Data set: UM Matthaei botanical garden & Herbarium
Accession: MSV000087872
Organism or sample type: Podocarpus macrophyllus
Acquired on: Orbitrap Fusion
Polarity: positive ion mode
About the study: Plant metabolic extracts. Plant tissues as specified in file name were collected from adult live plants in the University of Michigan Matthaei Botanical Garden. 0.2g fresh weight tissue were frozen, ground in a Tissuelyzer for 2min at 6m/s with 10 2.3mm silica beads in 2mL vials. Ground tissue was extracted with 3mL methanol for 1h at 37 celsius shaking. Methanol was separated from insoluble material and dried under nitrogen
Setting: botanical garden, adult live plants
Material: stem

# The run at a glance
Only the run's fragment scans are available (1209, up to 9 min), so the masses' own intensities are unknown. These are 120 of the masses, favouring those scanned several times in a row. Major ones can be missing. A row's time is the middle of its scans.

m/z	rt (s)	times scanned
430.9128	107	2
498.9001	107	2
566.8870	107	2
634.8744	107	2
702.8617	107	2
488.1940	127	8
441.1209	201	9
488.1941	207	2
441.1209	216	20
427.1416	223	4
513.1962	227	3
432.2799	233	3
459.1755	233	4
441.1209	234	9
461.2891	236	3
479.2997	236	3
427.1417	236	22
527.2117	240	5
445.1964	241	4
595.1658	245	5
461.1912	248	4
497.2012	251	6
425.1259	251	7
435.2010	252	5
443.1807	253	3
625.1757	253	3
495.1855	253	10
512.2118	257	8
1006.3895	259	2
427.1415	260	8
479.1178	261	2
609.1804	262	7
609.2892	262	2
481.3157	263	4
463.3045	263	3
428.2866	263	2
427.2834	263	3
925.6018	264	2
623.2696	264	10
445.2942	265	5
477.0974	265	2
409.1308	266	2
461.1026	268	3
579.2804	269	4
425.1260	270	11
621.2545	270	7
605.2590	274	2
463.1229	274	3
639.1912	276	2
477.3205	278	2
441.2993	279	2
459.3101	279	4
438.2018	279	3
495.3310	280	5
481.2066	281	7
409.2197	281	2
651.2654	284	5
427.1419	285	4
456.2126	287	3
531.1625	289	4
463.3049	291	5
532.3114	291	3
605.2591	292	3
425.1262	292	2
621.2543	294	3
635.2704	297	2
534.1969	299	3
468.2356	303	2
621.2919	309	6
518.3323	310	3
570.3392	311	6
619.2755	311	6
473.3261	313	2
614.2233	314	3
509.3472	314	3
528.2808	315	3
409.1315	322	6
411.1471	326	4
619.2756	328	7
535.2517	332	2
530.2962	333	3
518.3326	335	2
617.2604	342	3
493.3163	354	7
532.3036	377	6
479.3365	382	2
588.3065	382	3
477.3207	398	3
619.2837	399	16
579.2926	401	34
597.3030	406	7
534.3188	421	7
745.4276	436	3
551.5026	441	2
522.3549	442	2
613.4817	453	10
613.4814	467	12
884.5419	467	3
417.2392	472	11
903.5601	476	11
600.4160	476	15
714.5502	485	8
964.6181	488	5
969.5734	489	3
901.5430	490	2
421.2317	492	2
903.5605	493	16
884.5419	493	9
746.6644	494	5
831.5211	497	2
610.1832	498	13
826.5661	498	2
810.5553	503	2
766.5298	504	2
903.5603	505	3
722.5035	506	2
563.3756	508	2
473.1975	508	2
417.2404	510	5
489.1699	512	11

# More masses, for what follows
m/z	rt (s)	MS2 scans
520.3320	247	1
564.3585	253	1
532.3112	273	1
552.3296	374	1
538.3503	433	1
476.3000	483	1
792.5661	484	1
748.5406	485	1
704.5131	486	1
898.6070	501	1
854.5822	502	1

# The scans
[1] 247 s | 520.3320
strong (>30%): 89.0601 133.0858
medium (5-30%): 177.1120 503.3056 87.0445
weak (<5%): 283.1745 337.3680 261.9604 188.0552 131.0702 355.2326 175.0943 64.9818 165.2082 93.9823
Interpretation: C22H46O12, seen as [M+NH4]+. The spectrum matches undecaethylene glycol, OCCOCCOCCOCCOCCOCCOCCOCCOCCOCCOCCO (MSI level 2). No standard was run, so an isomer is possible.
Fragment ions:
  87.0445 C4H7O2+
  89.0601 C4H9O2+ (*CCOCCO)
  131.0702 C6H11O3+
  133.0858 C6H13O3+ (*CCOCCOCCO)
  177.1120 C8H17O4+ (*CCOCCOCCOCCO)
  503.3056 C22H47O12+ (NH3 lost)

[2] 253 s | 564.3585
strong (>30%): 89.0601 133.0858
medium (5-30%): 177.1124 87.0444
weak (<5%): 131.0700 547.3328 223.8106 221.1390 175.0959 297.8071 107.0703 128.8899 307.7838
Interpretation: Level 3: C24H50O13 | [M+NH4]+ | dodecaethylene glycol or isomer | OCCOCCOCCOCCOCCOCCOCCOCCOCCOCCOCCOCCO.
Fragment ions:
  87.0444 C4H7O2+
  89.0601 C4H9O2+
  131.0700 C6H11O3+
  133.0858 C6H13O3+
  175.0959 C8H15O4+
  177.1124 C8H17O4+
  221.1390 C10H21O5+
  547.3328 C24H51O13+ (NH3 lost)

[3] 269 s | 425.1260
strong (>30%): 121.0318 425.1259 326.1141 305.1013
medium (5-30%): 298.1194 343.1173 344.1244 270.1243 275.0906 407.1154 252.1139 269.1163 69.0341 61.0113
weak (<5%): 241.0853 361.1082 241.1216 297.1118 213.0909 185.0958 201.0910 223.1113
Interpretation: [M+H]+ of C20H24O8S; a weak lead is C[S+]([O-])CC(C)(O)C1OC(=O)C=C2C3(C)C4OC4CC4(C)C(=O)OC(C43)C3OC231 or something close to it. Class: Naphthopyrans.
Fragment ions:
  61.0113 C2H5S+
  69.0341 C4H5O+
  121.0318 C4H9O2S+
  185.0958 C13H13O+
  201.0910 C13H13O2+
  213.0909 C14H13O2+
  241.0853 C15H13O3+
  241.1216 C16H17O2+
  270.1243 C17H18O3+•
  275.0906 C15H15O5+
  297.1118 C18H17O4+
  298.1194 C18H18O4+•
  305.1013 C16H17O6+
  326.1141 C19H18O5+•
  343.1173 C19H19O6+
  407.1154 C20H23O7S+ (H2O lost)
  425.1259 C20H25O8S+ precursor

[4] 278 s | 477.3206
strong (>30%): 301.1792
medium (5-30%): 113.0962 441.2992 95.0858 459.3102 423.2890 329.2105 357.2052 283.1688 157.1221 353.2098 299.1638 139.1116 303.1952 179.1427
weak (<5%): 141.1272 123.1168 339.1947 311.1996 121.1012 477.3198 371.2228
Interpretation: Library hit: Makisteron-A; C28H46O7; [M+H-H2O]+; CC(CC(O)C(C)(O)C1CCC2(O)C3=CC(=O)C4CC(O)C(O)CC4(C)C3CCC12C)C(C)(C)O. No standard was run, so an isomer is possible.
Fragment ions:
  95.0858 C7H11+
  113.0962 C7H13O+
  121.1012 C9H13+
  123.1168 C9H15+
  139.1116 C9H15O+
  141.1272 C9H17O+
  157.1221 C9H17O2+
  301.1792 C19H25O3+
  303.1952 C19H27O3+
  329.2105 C21H29O3+
  423.2890 C28H39O3+ (3 H2O lost)
  441.2992 C28H41O4+ (2 H2O lost)
  477.3198 C28H45O6+ precursor

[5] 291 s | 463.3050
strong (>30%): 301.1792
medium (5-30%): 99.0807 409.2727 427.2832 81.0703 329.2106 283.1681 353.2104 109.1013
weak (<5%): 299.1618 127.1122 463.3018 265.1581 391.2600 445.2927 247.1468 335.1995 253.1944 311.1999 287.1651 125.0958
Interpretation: Neutral formula C27H44O7 ([M+H-H2O]+); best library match Ecdysterone, SMILES C1C(O)C(O)CC2C(=O)C=C3C(CCC4(C)C(C(C)(O)C(O)CCC(C)(C)O)CCC34O)C12C.
Fragment ions:
  81.0703 C6H9+
  99.0807 C6H11O+
  109.1013 C8H13+
  125.0958 C8H13O+
  127.1122 C8H15O+
  253.1944 C19H25+
  301.1792 C19H25O3+
  329.2106 C21H29O3+
  463.3018 C27H43O6+ precursor

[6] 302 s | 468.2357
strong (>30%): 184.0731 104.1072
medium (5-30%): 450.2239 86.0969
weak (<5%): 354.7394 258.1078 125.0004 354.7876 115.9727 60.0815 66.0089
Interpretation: A weak lead: LPC 12:2;O2, C20H38NO9P, [M+H]+.
Fragment ions:
  86.0969 C5H12N+
  104.1072 C5H14NO+
  184.0731 C5H15NO4P+

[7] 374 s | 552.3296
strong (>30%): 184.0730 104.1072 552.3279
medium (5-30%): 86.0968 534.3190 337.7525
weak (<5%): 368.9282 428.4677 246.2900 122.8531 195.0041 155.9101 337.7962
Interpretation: A weak lead: LPC 18:2;O2, C26H50NO9P, [M+H]+.
Fragment ions:
  86.0968 C5H12N+
  104.1072 C5H14NO+
  184.0730 C5H15NO4P+
  534.3190 C26H49NO8P+ (H2O lost)
  552.3279 C26H51NO9P+ precursor

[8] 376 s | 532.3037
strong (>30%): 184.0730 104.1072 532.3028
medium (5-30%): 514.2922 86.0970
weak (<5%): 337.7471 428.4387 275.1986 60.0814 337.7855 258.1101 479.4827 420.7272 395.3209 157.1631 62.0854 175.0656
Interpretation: Likely the lipid PC 18:3 (C26H46NO8P, [M+H]+).
Fragment ions:
  86.0970 C5H12N+
  104.1072 C5H14NO+
  184.0730 C5H15NO4P+
  514.2922 C26H45NO7P+ (H2O lost)
  532.3028 C26H47NO8P+ precursor

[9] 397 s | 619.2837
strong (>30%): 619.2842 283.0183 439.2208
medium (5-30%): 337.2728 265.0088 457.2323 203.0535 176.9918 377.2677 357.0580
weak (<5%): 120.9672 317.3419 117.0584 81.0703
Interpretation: A weak lead: LPI 18:2, C27H49O12P, [M+Na]+.
Fragment ions:
  81.0703 C6H9+
  176.9918 C3H7NaO5P+
  203.0535 C6H12NaO6+
  265.0088 C6H11NaO8P+
  283.0183 C6H13NaO9P+
  357.0580 C11H18O11P+
  457.2323 C21H39NaO7P+
  619.2842 C27H49NaO12P+ precursor

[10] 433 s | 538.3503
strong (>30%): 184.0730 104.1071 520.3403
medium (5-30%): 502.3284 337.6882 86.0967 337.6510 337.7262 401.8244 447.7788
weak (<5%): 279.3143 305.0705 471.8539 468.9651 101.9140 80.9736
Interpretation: Likely the lipid LPC 18:1;O (C26H52NO8P, [M+H]+).
Fragment ions:
  80.9736 H2O3P+
  86.0967 C5H12N+
  104.1071 C5H14NO+
  184.0730 C5H15NO4P+
  502.3284 C26H49NO6P+ (2 H2O lost)
  520.3403 C26H51NO7P+ (H2O lost)

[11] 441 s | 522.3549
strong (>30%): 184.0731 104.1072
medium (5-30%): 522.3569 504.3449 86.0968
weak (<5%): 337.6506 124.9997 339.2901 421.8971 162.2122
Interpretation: lysophosphatidylcholine; LPC 18:1; C26H52NO7P; [M+H]+. Double-bond position and branching are not determined.
Fragment ions:
  86.0968 C5H12N+
  104.1072 C5H14NO+
  184.0731 C5H15NO4P+
  504.3449 C26H51NO6P+ (H2O lost)
  522.3569 C26H53NO7P+ precursor

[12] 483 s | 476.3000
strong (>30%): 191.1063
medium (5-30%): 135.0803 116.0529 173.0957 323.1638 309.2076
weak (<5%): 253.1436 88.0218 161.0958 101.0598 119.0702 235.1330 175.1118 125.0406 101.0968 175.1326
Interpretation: Likely CCCCOCCOCC(O)COc1ccc(C(C)(C)c2ccc(OCC3CO3)cc2)cc1 (C27H38O6, [M+NH4]+).
Fragment ions:
  135.0803 C9H11O+
  173.0957 C12H13O+
  191.1063 C12H15O2+ (*C(C)(C)c1ccc(OCC2CO2)cc1)
Chance of each structure for C27H38O6 [M+NH4]+:
  CCCCOCCOCC(O)COc1ccc(C(C)(C)c2ccc(OCC3CO3)cc2)cc1 (0.77)
  none of these (0.23)

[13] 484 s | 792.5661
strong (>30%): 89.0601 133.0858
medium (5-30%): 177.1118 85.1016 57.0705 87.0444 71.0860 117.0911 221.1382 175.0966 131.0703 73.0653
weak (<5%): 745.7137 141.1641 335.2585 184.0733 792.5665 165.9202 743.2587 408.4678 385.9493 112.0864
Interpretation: [M+NH4]+ of C38H78O15; a weak lead is CCCCCCCCCCOCCOCCOCCOCCOCCOCCOCCOCCOCCOCCOCCOCCOCCOCCO or something close to it. Class: Organooxygen compounds.
Fragment ions:
  57.0705 C4H9+
  71.0860 C5H11+
  73.0653 C4H9O+
  85.1016 C6H13+
  87.0444 C4H7O2+
  89.0601 C4H9O2+
  117.0911 C6H13O2+
  131.0703 C6H11O3+
  133.0858 C6H13O3+
  141.1641 C10H21+
  175.0966 C8H15O4+
  177.1118 C8H17O4+
  221.1382 C10H21O5+
  792.5665 C38H82NO15+ precursor

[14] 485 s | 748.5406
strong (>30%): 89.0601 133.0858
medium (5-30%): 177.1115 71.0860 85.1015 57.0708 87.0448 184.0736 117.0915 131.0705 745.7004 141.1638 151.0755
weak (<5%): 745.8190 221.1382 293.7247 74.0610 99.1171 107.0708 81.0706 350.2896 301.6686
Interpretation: [M+NH4]+ of C36H74O14; a weak lead is CCCCCCCCCCOCCOCCOCCOCCOCCOCCOCCOCCOCCOCCOCCOCCOCCO or something close to it. Class: Organooxygen compounds.
Fragment ions:
  57.0708 C4H9+
  71.0860 C5H11+
  85.1015 C6H13+
  87.0448 C4H7O2+
  89.0601 C4H9O2+
  117.0915 C6H13O2+
  131.0705 C6H11O3+
  133.0858 C6H13O3+
  141.1638 C10H21+
  151.0755 C9H11O2+
  177.1115 C8H17O4+
  221.1382 C10H21O5+

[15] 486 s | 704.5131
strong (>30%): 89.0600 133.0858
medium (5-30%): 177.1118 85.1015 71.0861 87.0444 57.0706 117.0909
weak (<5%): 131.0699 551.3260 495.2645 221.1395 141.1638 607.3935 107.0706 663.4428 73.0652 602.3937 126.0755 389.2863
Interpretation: [M+NH4]+ of C34H70O13; a weak lead is CCCCCCCCCCOCCOCCOCCOCCOCCOCCOCCOCCOCCOCCOCCOCCO or something close to it. Class: Organooxygen compounds.
Fragment ions:
  57.0706 C4H9+
  71.0861 C5H11+
  85.1015 C6H13+
  87.0444 C4H7O2+
  89.0600 C4H9O2+
  117.0909 C6H13O2+
  131.0699 C6H11O3+
  133.0858 C6H13O3+
  141.1638 C10H21+
  177.1118 C8H17O4+
  221.1395 C10H21O5+

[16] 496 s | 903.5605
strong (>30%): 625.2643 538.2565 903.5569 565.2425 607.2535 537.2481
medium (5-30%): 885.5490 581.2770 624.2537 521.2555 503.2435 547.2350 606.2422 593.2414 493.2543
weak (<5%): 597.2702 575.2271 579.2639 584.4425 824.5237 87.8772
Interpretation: [M+H]+ of C55H74N4O7; a weak lead is C=Cc1c(C)c2cc3nc(c4c5nc(cc6[nH]c(cc1[nH]2)c(C)c6CC)C(C)=C5C(=O)OC4(O)C(=O)OC)C(CCC(=O)OCC=C(C)CCCC(C)CCCC(C)CCCC(C)C)C3C or something close to it.
Fragment ions:
  493.2543 C37H33O+
  537.2481 C29H35N3O7+•
  538.2565 C29H36N3O7+
  547.2350 C33H31N4O4+
  581.2770 C34H37N4O5+
  597.2702 C34H37N4O6+
  625.2643 C35H37N4O7+
  903.5569 C55H75N4O7+ precursor

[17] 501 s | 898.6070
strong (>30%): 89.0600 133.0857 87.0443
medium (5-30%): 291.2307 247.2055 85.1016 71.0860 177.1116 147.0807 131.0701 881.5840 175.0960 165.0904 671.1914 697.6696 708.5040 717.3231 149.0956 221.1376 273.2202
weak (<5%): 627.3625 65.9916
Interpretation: [M+NH4]+ of C45H84O16; a weak lead is CCCCCCCCCc1ccc(OCCOCCOCCOCCOCCOCCOCCOCCOCCOCCOCCOCCOCCOCCOCCO)cc1 or something close to it.
Fragment ions:
  71.0860 C5H11+
  85.1016 C6H13+
  87.0443 C4H7O2+
  89.0600 C4H9O2+
  131.0701 C6H11O3+
  133.0857 C6H13O3+
  147.0807 C10H11O+
  149.0956 C10H13O+
  165.0904 C10H13O2+
  175.0960 C8H15O4+
  177.1116 C8H17O4+
  221.1376 C10H21O5+
  247.2055 C17H27O+
  881.5840 C45H85O16+ (NH3 lost)
Chance of each structure for C45H84O16 [M+NH4]+:
  CCCCCCCCCc1ccc(OCCOCCOCCOCCOCCOCCOCCOCCOCCOCCOCCOCCOCCOCCOCCO)cc1 (0.39)
  CCC(C)CCC(CC)c1ccc(OCCOCCOCCOCCOCCOCCOCCOCCOCCOCCOCCOCCOCCOCCOCCO)cc1 (0.04)
  none of these (0.57)

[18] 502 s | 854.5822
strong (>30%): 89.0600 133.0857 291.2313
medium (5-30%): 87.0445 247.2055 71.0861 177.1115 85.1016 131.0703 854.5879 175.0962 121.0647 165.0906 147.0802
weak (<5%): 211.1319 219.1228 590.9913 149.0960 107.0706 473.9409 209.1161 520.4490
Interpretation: [M+NH4]+ of C43H80O15; a weak lead is CCCCCCCCCc1ccc(OCCOCCOCCOCCOCCOCCOCCOCCOCCOCCOCCOCCOCCOCCO)cc1 or something close to it.
Fragment ions:
  71.0861 C5H11+
  85.1016 C6H13+
  87.0445 C4H7O2+
  89.0600 C4H9O2+
  121.0647 C8H9O+
  131.0703 C6H11O3+
  133.0857 C6H13O3+
  147.0802 C10H11O+
  165.0906 C10H13O2+
  175.0962 C8H15O4+
  177.1115 C8H17O4+
  219.1228 C10H19O5+
  247.2055 C17H27O+
  291.2313 C19H31O2+
  854.5879 C43H84NO15+ precursor
Chance of each structure for C43H80O15 [M+NH4]+:
  CCCCCCCCCc1ccc(OCCOCCOCCOCCOCCOCCOCCOCCOCCOCCOCCOCCOCCOCCO)cc1 (0.33)
  CCC(C)CCC(CC)c1ccc(OCCOCCOCCOCCOCCOCCOCCOCCOCCOCCOCCOCCOCCOCCO)cc1 (0.06)
  CCCCCCC(C)(C)c1ccc(OCCOCCOCCOCCOCCOCCOCCOCCOCCOCCOCCOCCOCCOCCO)cc1 (0.04)
  none of these (0.57)

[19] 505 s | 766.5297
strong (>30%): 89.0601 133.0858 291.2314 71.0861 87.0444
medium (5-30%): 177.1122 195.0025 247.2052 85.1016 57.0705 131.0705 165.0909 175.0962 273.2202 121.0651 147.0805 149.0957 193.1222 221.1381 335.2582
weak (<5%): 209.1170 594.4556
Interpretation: [M+NH4]+ of C39H72O13; a weak lead is CCCCCCCCCc1ccc(OCCOCCOCCOCCOCCOCCOCCOCCOCCOCCOCCOCCO)cc1 or something close to it.
Fragment ions:
  57.0705 C4H9+
  71.0861 C5H11+
  85.1016 C6H13+
  87.0444 C4H7O2+
  89.0601 C4H9O2+
  121.0651 C8H9O+
  131.0705 C6H11O3+
  133.0858 C6H13O3+
  147.0805 C10H11O+
  149.0957 C10H13O+
  165.0909 C10H13O2+
  175.0962 C8H15O4+
  177.1122 C8H17O4+
  193.1222 C12H17O2+
  209.1170 C12H17O3+
  221.1381 C10H21O5+
  247.2052 C17H27O+
  291.2314 C19H31O2+
  335.2582 C21H35O3+
Chance of each structure for C39H72O13 [M+NH4]+:
  CCCCCCCCCc1ccc(OCCOCCOCCOCCOCCOCCOCCOCCOCCOCCOCCOCCO)cc1 (0.33)
  CCCCCCC(C)(C)c1ccc(OCCOCCOCCOCCOCCOCCOCCOCCOCCOCCOCCOCCO)cc1 (0.04)
  none of these (0.63)

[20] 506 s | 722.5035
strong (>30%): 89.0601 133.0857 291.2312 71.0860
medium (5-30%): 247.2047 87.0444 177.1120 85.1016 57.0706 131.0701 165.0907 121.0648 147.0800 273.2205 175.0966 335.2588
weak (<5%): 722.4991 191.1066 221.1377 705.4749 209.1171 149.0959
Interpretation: [M+NH4]+ of C37H68O12; a weak lead is CCCCCCCCCc1ccc(OCCOCCOCCOCCOCCOCCOCCOCCOCCOCCOCCO)cc1 or something close to it.
Fragment ions:
  57.0706 C4H9+
  71.0860 C5H11+
  85.1016 C6H13+
  87.0444 C4H7O2+
  89.0601 C4H9O2+
  121.0648 C8H9O+
  131.0701 C6H11O3+
  133.0857 C6H13O3+
  147.0800 C10H11O+
  165.0907 C10H13O2+
  175.0966 C8H15O4+
  177.1120 C8H17O4+
  191.1066 C12H15O2+
  221.1377 C10H21O5+
  291.2312 C19H31O2+
  335.2588 C21H35O3+
  722.4991 C37H72NO12+ precursor
Chance of each structure for C37H68O12 [M+NH4]+:
  CCCCCCCCCc1ccc(OCCOCCOCCOCCOCCOCCOCCOCCOCCOCCOCCO)cc1 (0.37)
  CCCCCCC(C)(C)c1ccc(OCCOCCOCCOCCOCCOCCOCCOCCOCCOCCOCCO)cc1 (0.11)
  CCC(C)CCC(CC)c1ccc(OCCOCCOCCOCCOCCOCCOCCOCCOCCOCCOCCO)cc1 (0.06)
  none of these (0.46)

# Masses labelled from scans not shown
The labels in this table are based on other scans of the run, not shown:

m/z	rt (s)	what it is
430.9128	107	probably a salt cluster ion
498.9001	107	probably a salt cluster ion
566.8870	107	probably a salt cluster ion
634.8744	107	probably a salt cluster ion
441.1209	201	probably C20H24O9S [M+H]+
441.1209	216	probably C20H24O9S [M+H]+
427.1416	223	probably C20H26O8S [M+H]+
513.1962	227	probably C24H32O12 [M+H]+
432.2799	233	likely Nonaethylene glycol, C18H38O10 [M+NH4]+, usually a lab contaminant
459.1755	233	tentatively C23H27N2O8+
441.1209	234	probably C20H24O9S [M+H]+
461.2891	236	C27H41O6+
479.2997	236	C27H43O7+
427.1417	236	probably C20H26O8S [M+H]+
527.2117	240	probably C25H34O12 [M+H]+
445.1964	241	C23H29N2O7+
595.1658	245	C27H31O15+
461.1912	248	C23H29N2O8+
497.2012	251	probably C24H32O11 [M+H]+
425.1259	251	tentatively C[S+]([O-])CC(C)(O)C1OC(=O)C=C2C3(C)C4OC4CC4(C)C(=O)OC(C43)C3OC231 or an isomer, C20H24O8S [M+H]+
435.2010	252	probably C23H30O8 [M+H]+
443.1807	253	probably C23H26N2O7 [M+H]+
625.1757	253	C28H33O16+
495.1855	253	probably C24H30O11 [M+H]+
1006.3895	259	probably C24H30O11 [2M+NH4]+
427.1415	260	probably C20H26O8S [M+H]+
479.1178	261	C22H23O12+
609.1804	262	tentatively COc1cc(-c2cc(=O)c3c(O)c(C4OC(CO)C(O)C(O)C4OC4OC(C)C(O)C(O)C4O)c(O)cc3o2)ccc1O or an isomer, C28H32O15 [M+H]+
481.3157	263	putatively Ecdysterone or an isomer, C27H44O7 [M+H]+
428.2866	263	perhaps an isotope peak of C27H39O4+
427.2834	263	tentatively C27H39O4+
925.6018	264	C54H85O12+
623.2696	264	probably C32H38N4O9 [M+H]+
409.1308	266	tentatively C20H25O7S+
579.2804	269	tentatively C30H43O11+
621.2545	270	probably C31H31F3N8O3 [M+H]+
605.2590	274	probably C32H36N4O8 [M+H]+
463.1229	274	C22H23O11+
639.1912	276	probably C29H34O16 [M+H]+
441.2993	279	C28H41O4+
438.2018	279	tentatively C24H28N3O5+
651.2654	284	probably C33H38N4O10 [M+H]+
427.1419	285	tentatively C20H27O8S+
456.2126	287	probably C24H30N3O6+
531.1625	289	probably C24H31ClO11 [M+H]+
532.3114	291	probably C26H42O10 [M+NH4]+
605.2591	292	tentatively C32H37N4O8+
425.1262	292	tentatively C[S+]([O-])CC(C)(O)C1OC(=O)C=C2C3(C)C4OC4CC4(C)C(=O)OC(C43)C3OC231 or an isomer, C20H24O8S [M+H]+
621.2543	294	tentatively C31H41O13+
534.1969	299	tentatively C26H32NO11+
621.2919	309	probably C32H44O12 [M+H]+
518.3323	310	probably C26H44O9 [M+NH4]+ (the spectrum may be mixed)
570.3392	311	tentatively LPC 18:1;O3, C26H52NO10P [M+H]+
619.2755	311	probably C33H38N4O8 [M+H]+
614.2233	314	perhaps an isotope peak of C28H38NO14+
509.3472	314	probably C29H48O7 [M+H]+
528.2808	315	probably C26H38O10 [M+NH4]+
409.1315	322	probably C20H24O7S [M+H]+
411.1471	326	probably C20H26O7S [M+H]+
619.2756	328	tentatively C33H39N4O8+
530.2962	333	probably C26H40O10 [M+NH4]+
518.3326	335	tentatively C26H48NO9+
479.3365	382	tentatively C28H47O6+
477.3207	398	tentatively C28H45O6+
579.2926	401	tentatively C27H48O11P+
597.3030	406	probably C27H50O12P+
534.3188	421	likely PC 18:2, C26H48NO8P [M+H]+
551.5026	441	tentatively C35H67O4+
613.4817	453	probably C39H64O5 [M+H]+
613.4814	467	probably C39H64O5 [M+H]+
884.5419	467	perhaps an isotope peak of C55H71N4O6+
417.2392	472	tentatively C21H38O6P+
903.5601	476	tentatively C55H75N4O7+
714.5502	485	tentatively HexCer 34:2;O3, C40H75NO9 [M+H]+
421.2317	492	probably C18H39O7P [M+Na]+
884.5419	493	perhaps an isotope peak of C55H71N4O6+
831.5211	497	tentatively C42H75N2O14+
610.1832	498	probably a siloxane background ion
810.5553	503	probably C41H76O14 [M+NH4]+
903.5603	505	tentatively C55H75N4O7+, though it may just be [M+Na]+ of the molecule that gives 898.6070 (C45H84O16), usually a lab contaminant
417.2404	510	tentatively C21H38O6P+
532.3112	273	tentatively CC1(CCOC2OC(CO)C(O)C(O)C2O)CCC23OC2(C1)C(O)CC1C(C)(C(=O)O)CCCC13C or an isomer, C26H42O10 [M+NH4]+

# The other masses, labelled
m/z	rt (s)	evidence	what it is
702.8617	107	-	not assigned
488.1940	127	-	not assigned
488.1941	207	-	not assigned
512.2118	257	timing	probably [M+NH4]+ of the molecule that gives 495.1855 (C24H30O11)
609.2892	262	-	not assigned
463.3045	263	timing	probably [M+H-H2O]+ of the molecule that gives 481.3157 (putatively Ecdysterone or an isomer)
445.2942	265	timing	probably [M+H-2H2O]+ of the molecule that gives 481.3157 (putatively Ecdysterone or an isomer)
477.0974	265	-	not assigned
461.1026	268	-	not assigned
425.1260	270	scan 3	tentatively C[S+]([O-])CC(C)(O)C1OC(=O)C=C2C3(C)C4OC4CC4(C)C(=O)OC(C43)C3OC231 or an isomer, C20H24O8S [M+H]+
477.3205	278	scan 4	putatively Makisteron-A, C28H46O7 [M+H-H2O]+
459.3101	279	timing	probably [M+H-2H2O]+ of the molecule that gives 477.3205 (putatively Makisteron-A)
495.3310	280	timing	probably [M+H]+ of the molecule that gives 477.3205 (putatively Makisteron-A)
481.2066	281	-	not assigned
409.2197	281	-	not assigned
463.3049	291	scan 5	putatively Ecdysterone, C27H44O7 [M+H-H2O]+
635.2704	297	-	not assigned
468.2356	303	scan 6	tentatively LPC 12:2;O2, C20H38NO9P [M+H]+
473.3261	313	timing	probably [M+H-2H2O]+ of the molecule that gives 509.3472 (C29H48O7)
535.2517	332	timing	probably [M+Na]+ of the molecule that gives 530.2962 (C26H40O10)
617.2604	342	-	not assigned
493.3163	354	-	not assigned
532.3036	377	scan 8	likely PC 18:3, C26H46NO8P [M+H]+
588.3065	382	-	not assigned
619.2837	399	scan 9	tentatively LPI 18:2, C27H49O12P [M+Na]+
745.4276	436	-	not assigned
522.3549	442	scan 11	LPC 18:1, C26H52NO7P [M+H]+
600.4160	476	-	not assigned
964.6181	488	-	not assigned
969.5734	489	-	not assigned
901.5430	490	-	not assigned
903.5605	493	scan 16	tentatively C=Cc1c(C)c2cc3nc(c4c5nc(cc6[nH]c(cc1[nH]2)c(C)c6CC)C(C)=C5C(=O)OC4(O)C(=O)OC)C(CCC(=O)OCC=C(C)CCCC(C)CCCC(C)CCCC(C)C)C3C or an isomer, C55H74N4O7 [M+H]+
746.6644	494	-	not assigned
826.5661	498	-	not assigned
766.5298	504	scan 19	tentatively CCCCCCCCCc1ccc(OCCOCCOCCOCCOCCOCCOCCOCCOCCOCCOCCOCCO)cc1 or an isomer, C39H72O13 [M+NH4]+, usually a lab contaminant
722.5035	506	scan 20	tentatively CCCCCCCCCc1ccc(OCCOCCOCCOCCOCCOCCOCCOCCOCCOCCOCCO)cc1 or an isomer, C37H68O12 [M+NH4]+, usually a lab contaminant
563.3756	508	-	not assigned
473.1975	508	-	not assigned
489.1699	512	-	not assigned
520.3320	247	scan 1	putatively undecaethylene glycol, C22H46O12 [M+NH4]+, usually a lab contaminant
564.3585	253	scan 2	tentatively dodecaethylene glycol or an isomer, C24H50O13 [M+NH4]+, usually a lab contaminant
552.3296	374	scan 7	tentatively LPC 18:2;O2, C26H50NO9P [M+H]+
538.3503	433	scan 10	likely LPC 18:1;O, C26H52NO8P [M+H]+
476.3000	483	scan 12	likely CCCCOCCOCC(O)COc1ccc(C(C)(C)c2ccc(OCC3CO3)cc2)cc1, C27H38O6 [M+NH4]+, usually a lab contaminant
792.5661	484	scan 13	tentatively CCCCCCCCCCOCCOCCOCCOCCOCCOCCOCCOCCOCCOCCOCCOCCOCCOCCO or an isomer, C38H78O15 [M+NH4]+, usually a lab contaminant
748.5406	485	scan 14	tentatively CCCCCCCCCCOCCOCCOCCOCCOCCOCCOCCOCCOCCOCCOCCOCCOCCO or an isomer, C36H74O14 [M+NH4]+, usually a lab contaminant
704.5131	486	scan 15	tentatively CCCCCCCCCCOCCOCCOCCOCCOCCOCCOCCOCCOCCOCCOCCOCCO or an isomer, C34H70O13 [M+NH4]+, usually a lab contaminant
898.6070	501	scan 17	tentatively CCCCCCCCCc1ccc(OCCOCCOCCOCCOCCOCCOCCOCCOCCOCCOCCOCCOCCOCCOCCO)cc1 or an isomer, C45H84O16 [M+NH4]+, usually a lab contaminant
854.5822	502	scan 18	tentatively CCCCCCCCCc1ccc(OCCOCCOCCOCCOCCOCCOCCOCCOCCOCCOCCOCCOCCOCCO)cc1 or an isomer, C43H80O15 [M+NH4]+, usually a lab contaminant

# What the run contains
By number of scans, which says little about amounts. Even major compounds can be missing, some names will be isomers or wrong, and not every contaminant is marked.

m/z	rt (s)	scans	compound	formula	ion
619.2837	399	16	tentatively LPI 18:2	C27H49O12P	[M+Na]+
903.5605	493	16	tentatively C=Cc1c(C)c2cc3nc(c4c5nc(cc6[nH]c(cc1[nH]2)c(C)c6CC)C(C)=C5C(=O)OC4(O)C(=O)OC)C(CCC(=O)OCC=C(C)CCCC(C)CCCC(C)CCCC(C)C)C3C or an isomer	C55H74N4O7	[M+H]+
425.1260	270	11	tentatively C[S+]([O-])CC(C)(O)C1OC(=O)C=C2C3(C)C4OC4CC4(C)C(=O)OC(C43)C3OC231 or an isomer	C20H24O8S	[M+H]+
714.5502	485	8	tentatively HexCer 34:2;O3	C40H75NO9	[M+H]+
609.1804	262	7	tentatively COc1cc(-c2cc(=O)c3c(O)c(C4OC(CO)C(O)C(O)C4OC4OC(C)C(O)C(O)C4O)c(O)cc3o2)ccc1O or an isomer	C28H32O15	[M+H]+
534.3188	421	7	likely PC 18:2	C26H48NO8P	[M+H]+
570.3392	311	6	tentatively LPC 18:1;O3	C26H52NO10P	[M+H]+
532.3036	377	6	likely PC 18:3	C26H46NO8P	[M+H]+
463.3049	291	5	putatively Ecdysterone	C27H44O7	[M+H-H2O]+
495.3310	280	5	putatively Makisteron-A	C28H46O7	probably [M+H]+
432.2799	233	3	likely Nonaethylene glycol, usually a lab contaminant	C18H38O10	[M+NH4]+
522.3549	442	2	LPC 18:1	C26H52NO7P	[M+H]+
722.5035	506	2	tentatively CCCCCCCCCc1ccc(OCCOCCOCCOCCOCCOCCOCCOCCOCCOCCOCCO)cc1 or an isomer, usually a lab contaminant	C37H68O12	[M+NH4]+
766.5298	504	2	tentatively CCCCCCCCCc1ccc(OCCOCCOCCOCCOCCOCCOCCOCCOCCOCCOCCOCCO)cc1 or an isomer, usually a lab contaminant	C39H72O13	[M+NH4]+
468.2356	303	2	tentatively LPC 12:2;O2	C20H38NO9P	[M+H]+
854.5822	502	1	tentatively CCCCCCCCCc1ccc(OCCOCCOCCOCCOCCOCCOCCOCCOCCOCCOCCOCCOCCOCCO)cc1 or an isomer, usually a lab contaminant	C43H80O15	[M+NH4]+
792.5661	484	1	tentatively CCCCCCCCCCOCCOCCOCCOCCOCCOCCOCCOCCOCCOCCOCCOCCOCCOCCO or an isomer, usually a lab contaminant	C38H78O15	[M+NH4]+
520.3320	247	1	putatively undecaethylene glycol, usually a lab contaminant	C22H46O12	[M+NH4]+
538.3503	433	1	likely LPC 18:1;O	C26H52NO8P	[M+H]+
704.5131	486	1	tentatively CCCCCCCCCCOCCOCCOCCOCCOCCOCCOCCOCCOCCOCCOCCOCCO or an isomer, usually a lab contaminant	C34H70O13	[M+NH4]+
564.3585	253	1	tentatively dodecaethylene glycol or an isomer, usually a lab contaminant	C24H50O13	[M+NH4]+
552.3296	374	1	tentatively LPC 18:2;O2	C26H50NO9P	[M+H]+
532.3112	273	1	tentatively CC1(CCOC2OC(CO)C(O)C(O)C2O)CCC23OC2(C1)C(O)CC1C(C)(C(=O)O)CCCC13C or an isomer	C26H42O10	[M+NH4]+
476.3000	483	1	likely CCCCOCCOCC(O)COc1ccc(C(C)(C)c2ccc(OCC3CO3)cc2)cc1, usually a lab contaminant	C27H38O6	[M+NH4]+
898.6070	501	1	tentatively CCCCCCCCCc1ccc(OCCOCCOCCOCCOCCOCCOCCOCCOCCOCCOCCOCCOCCOCCOCCO)cc1 or an isomer, usually a lab contaminant	C45H84O16	[M+NH4]+
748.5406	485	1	tentatively CCCCCCCCCCOCCOCCOCCOCCOCCOCCOCCOCCOCCOCCOCCOCCOCCO or an isomer, usually a lab contaminant	C36H74O14	[M+NH4]+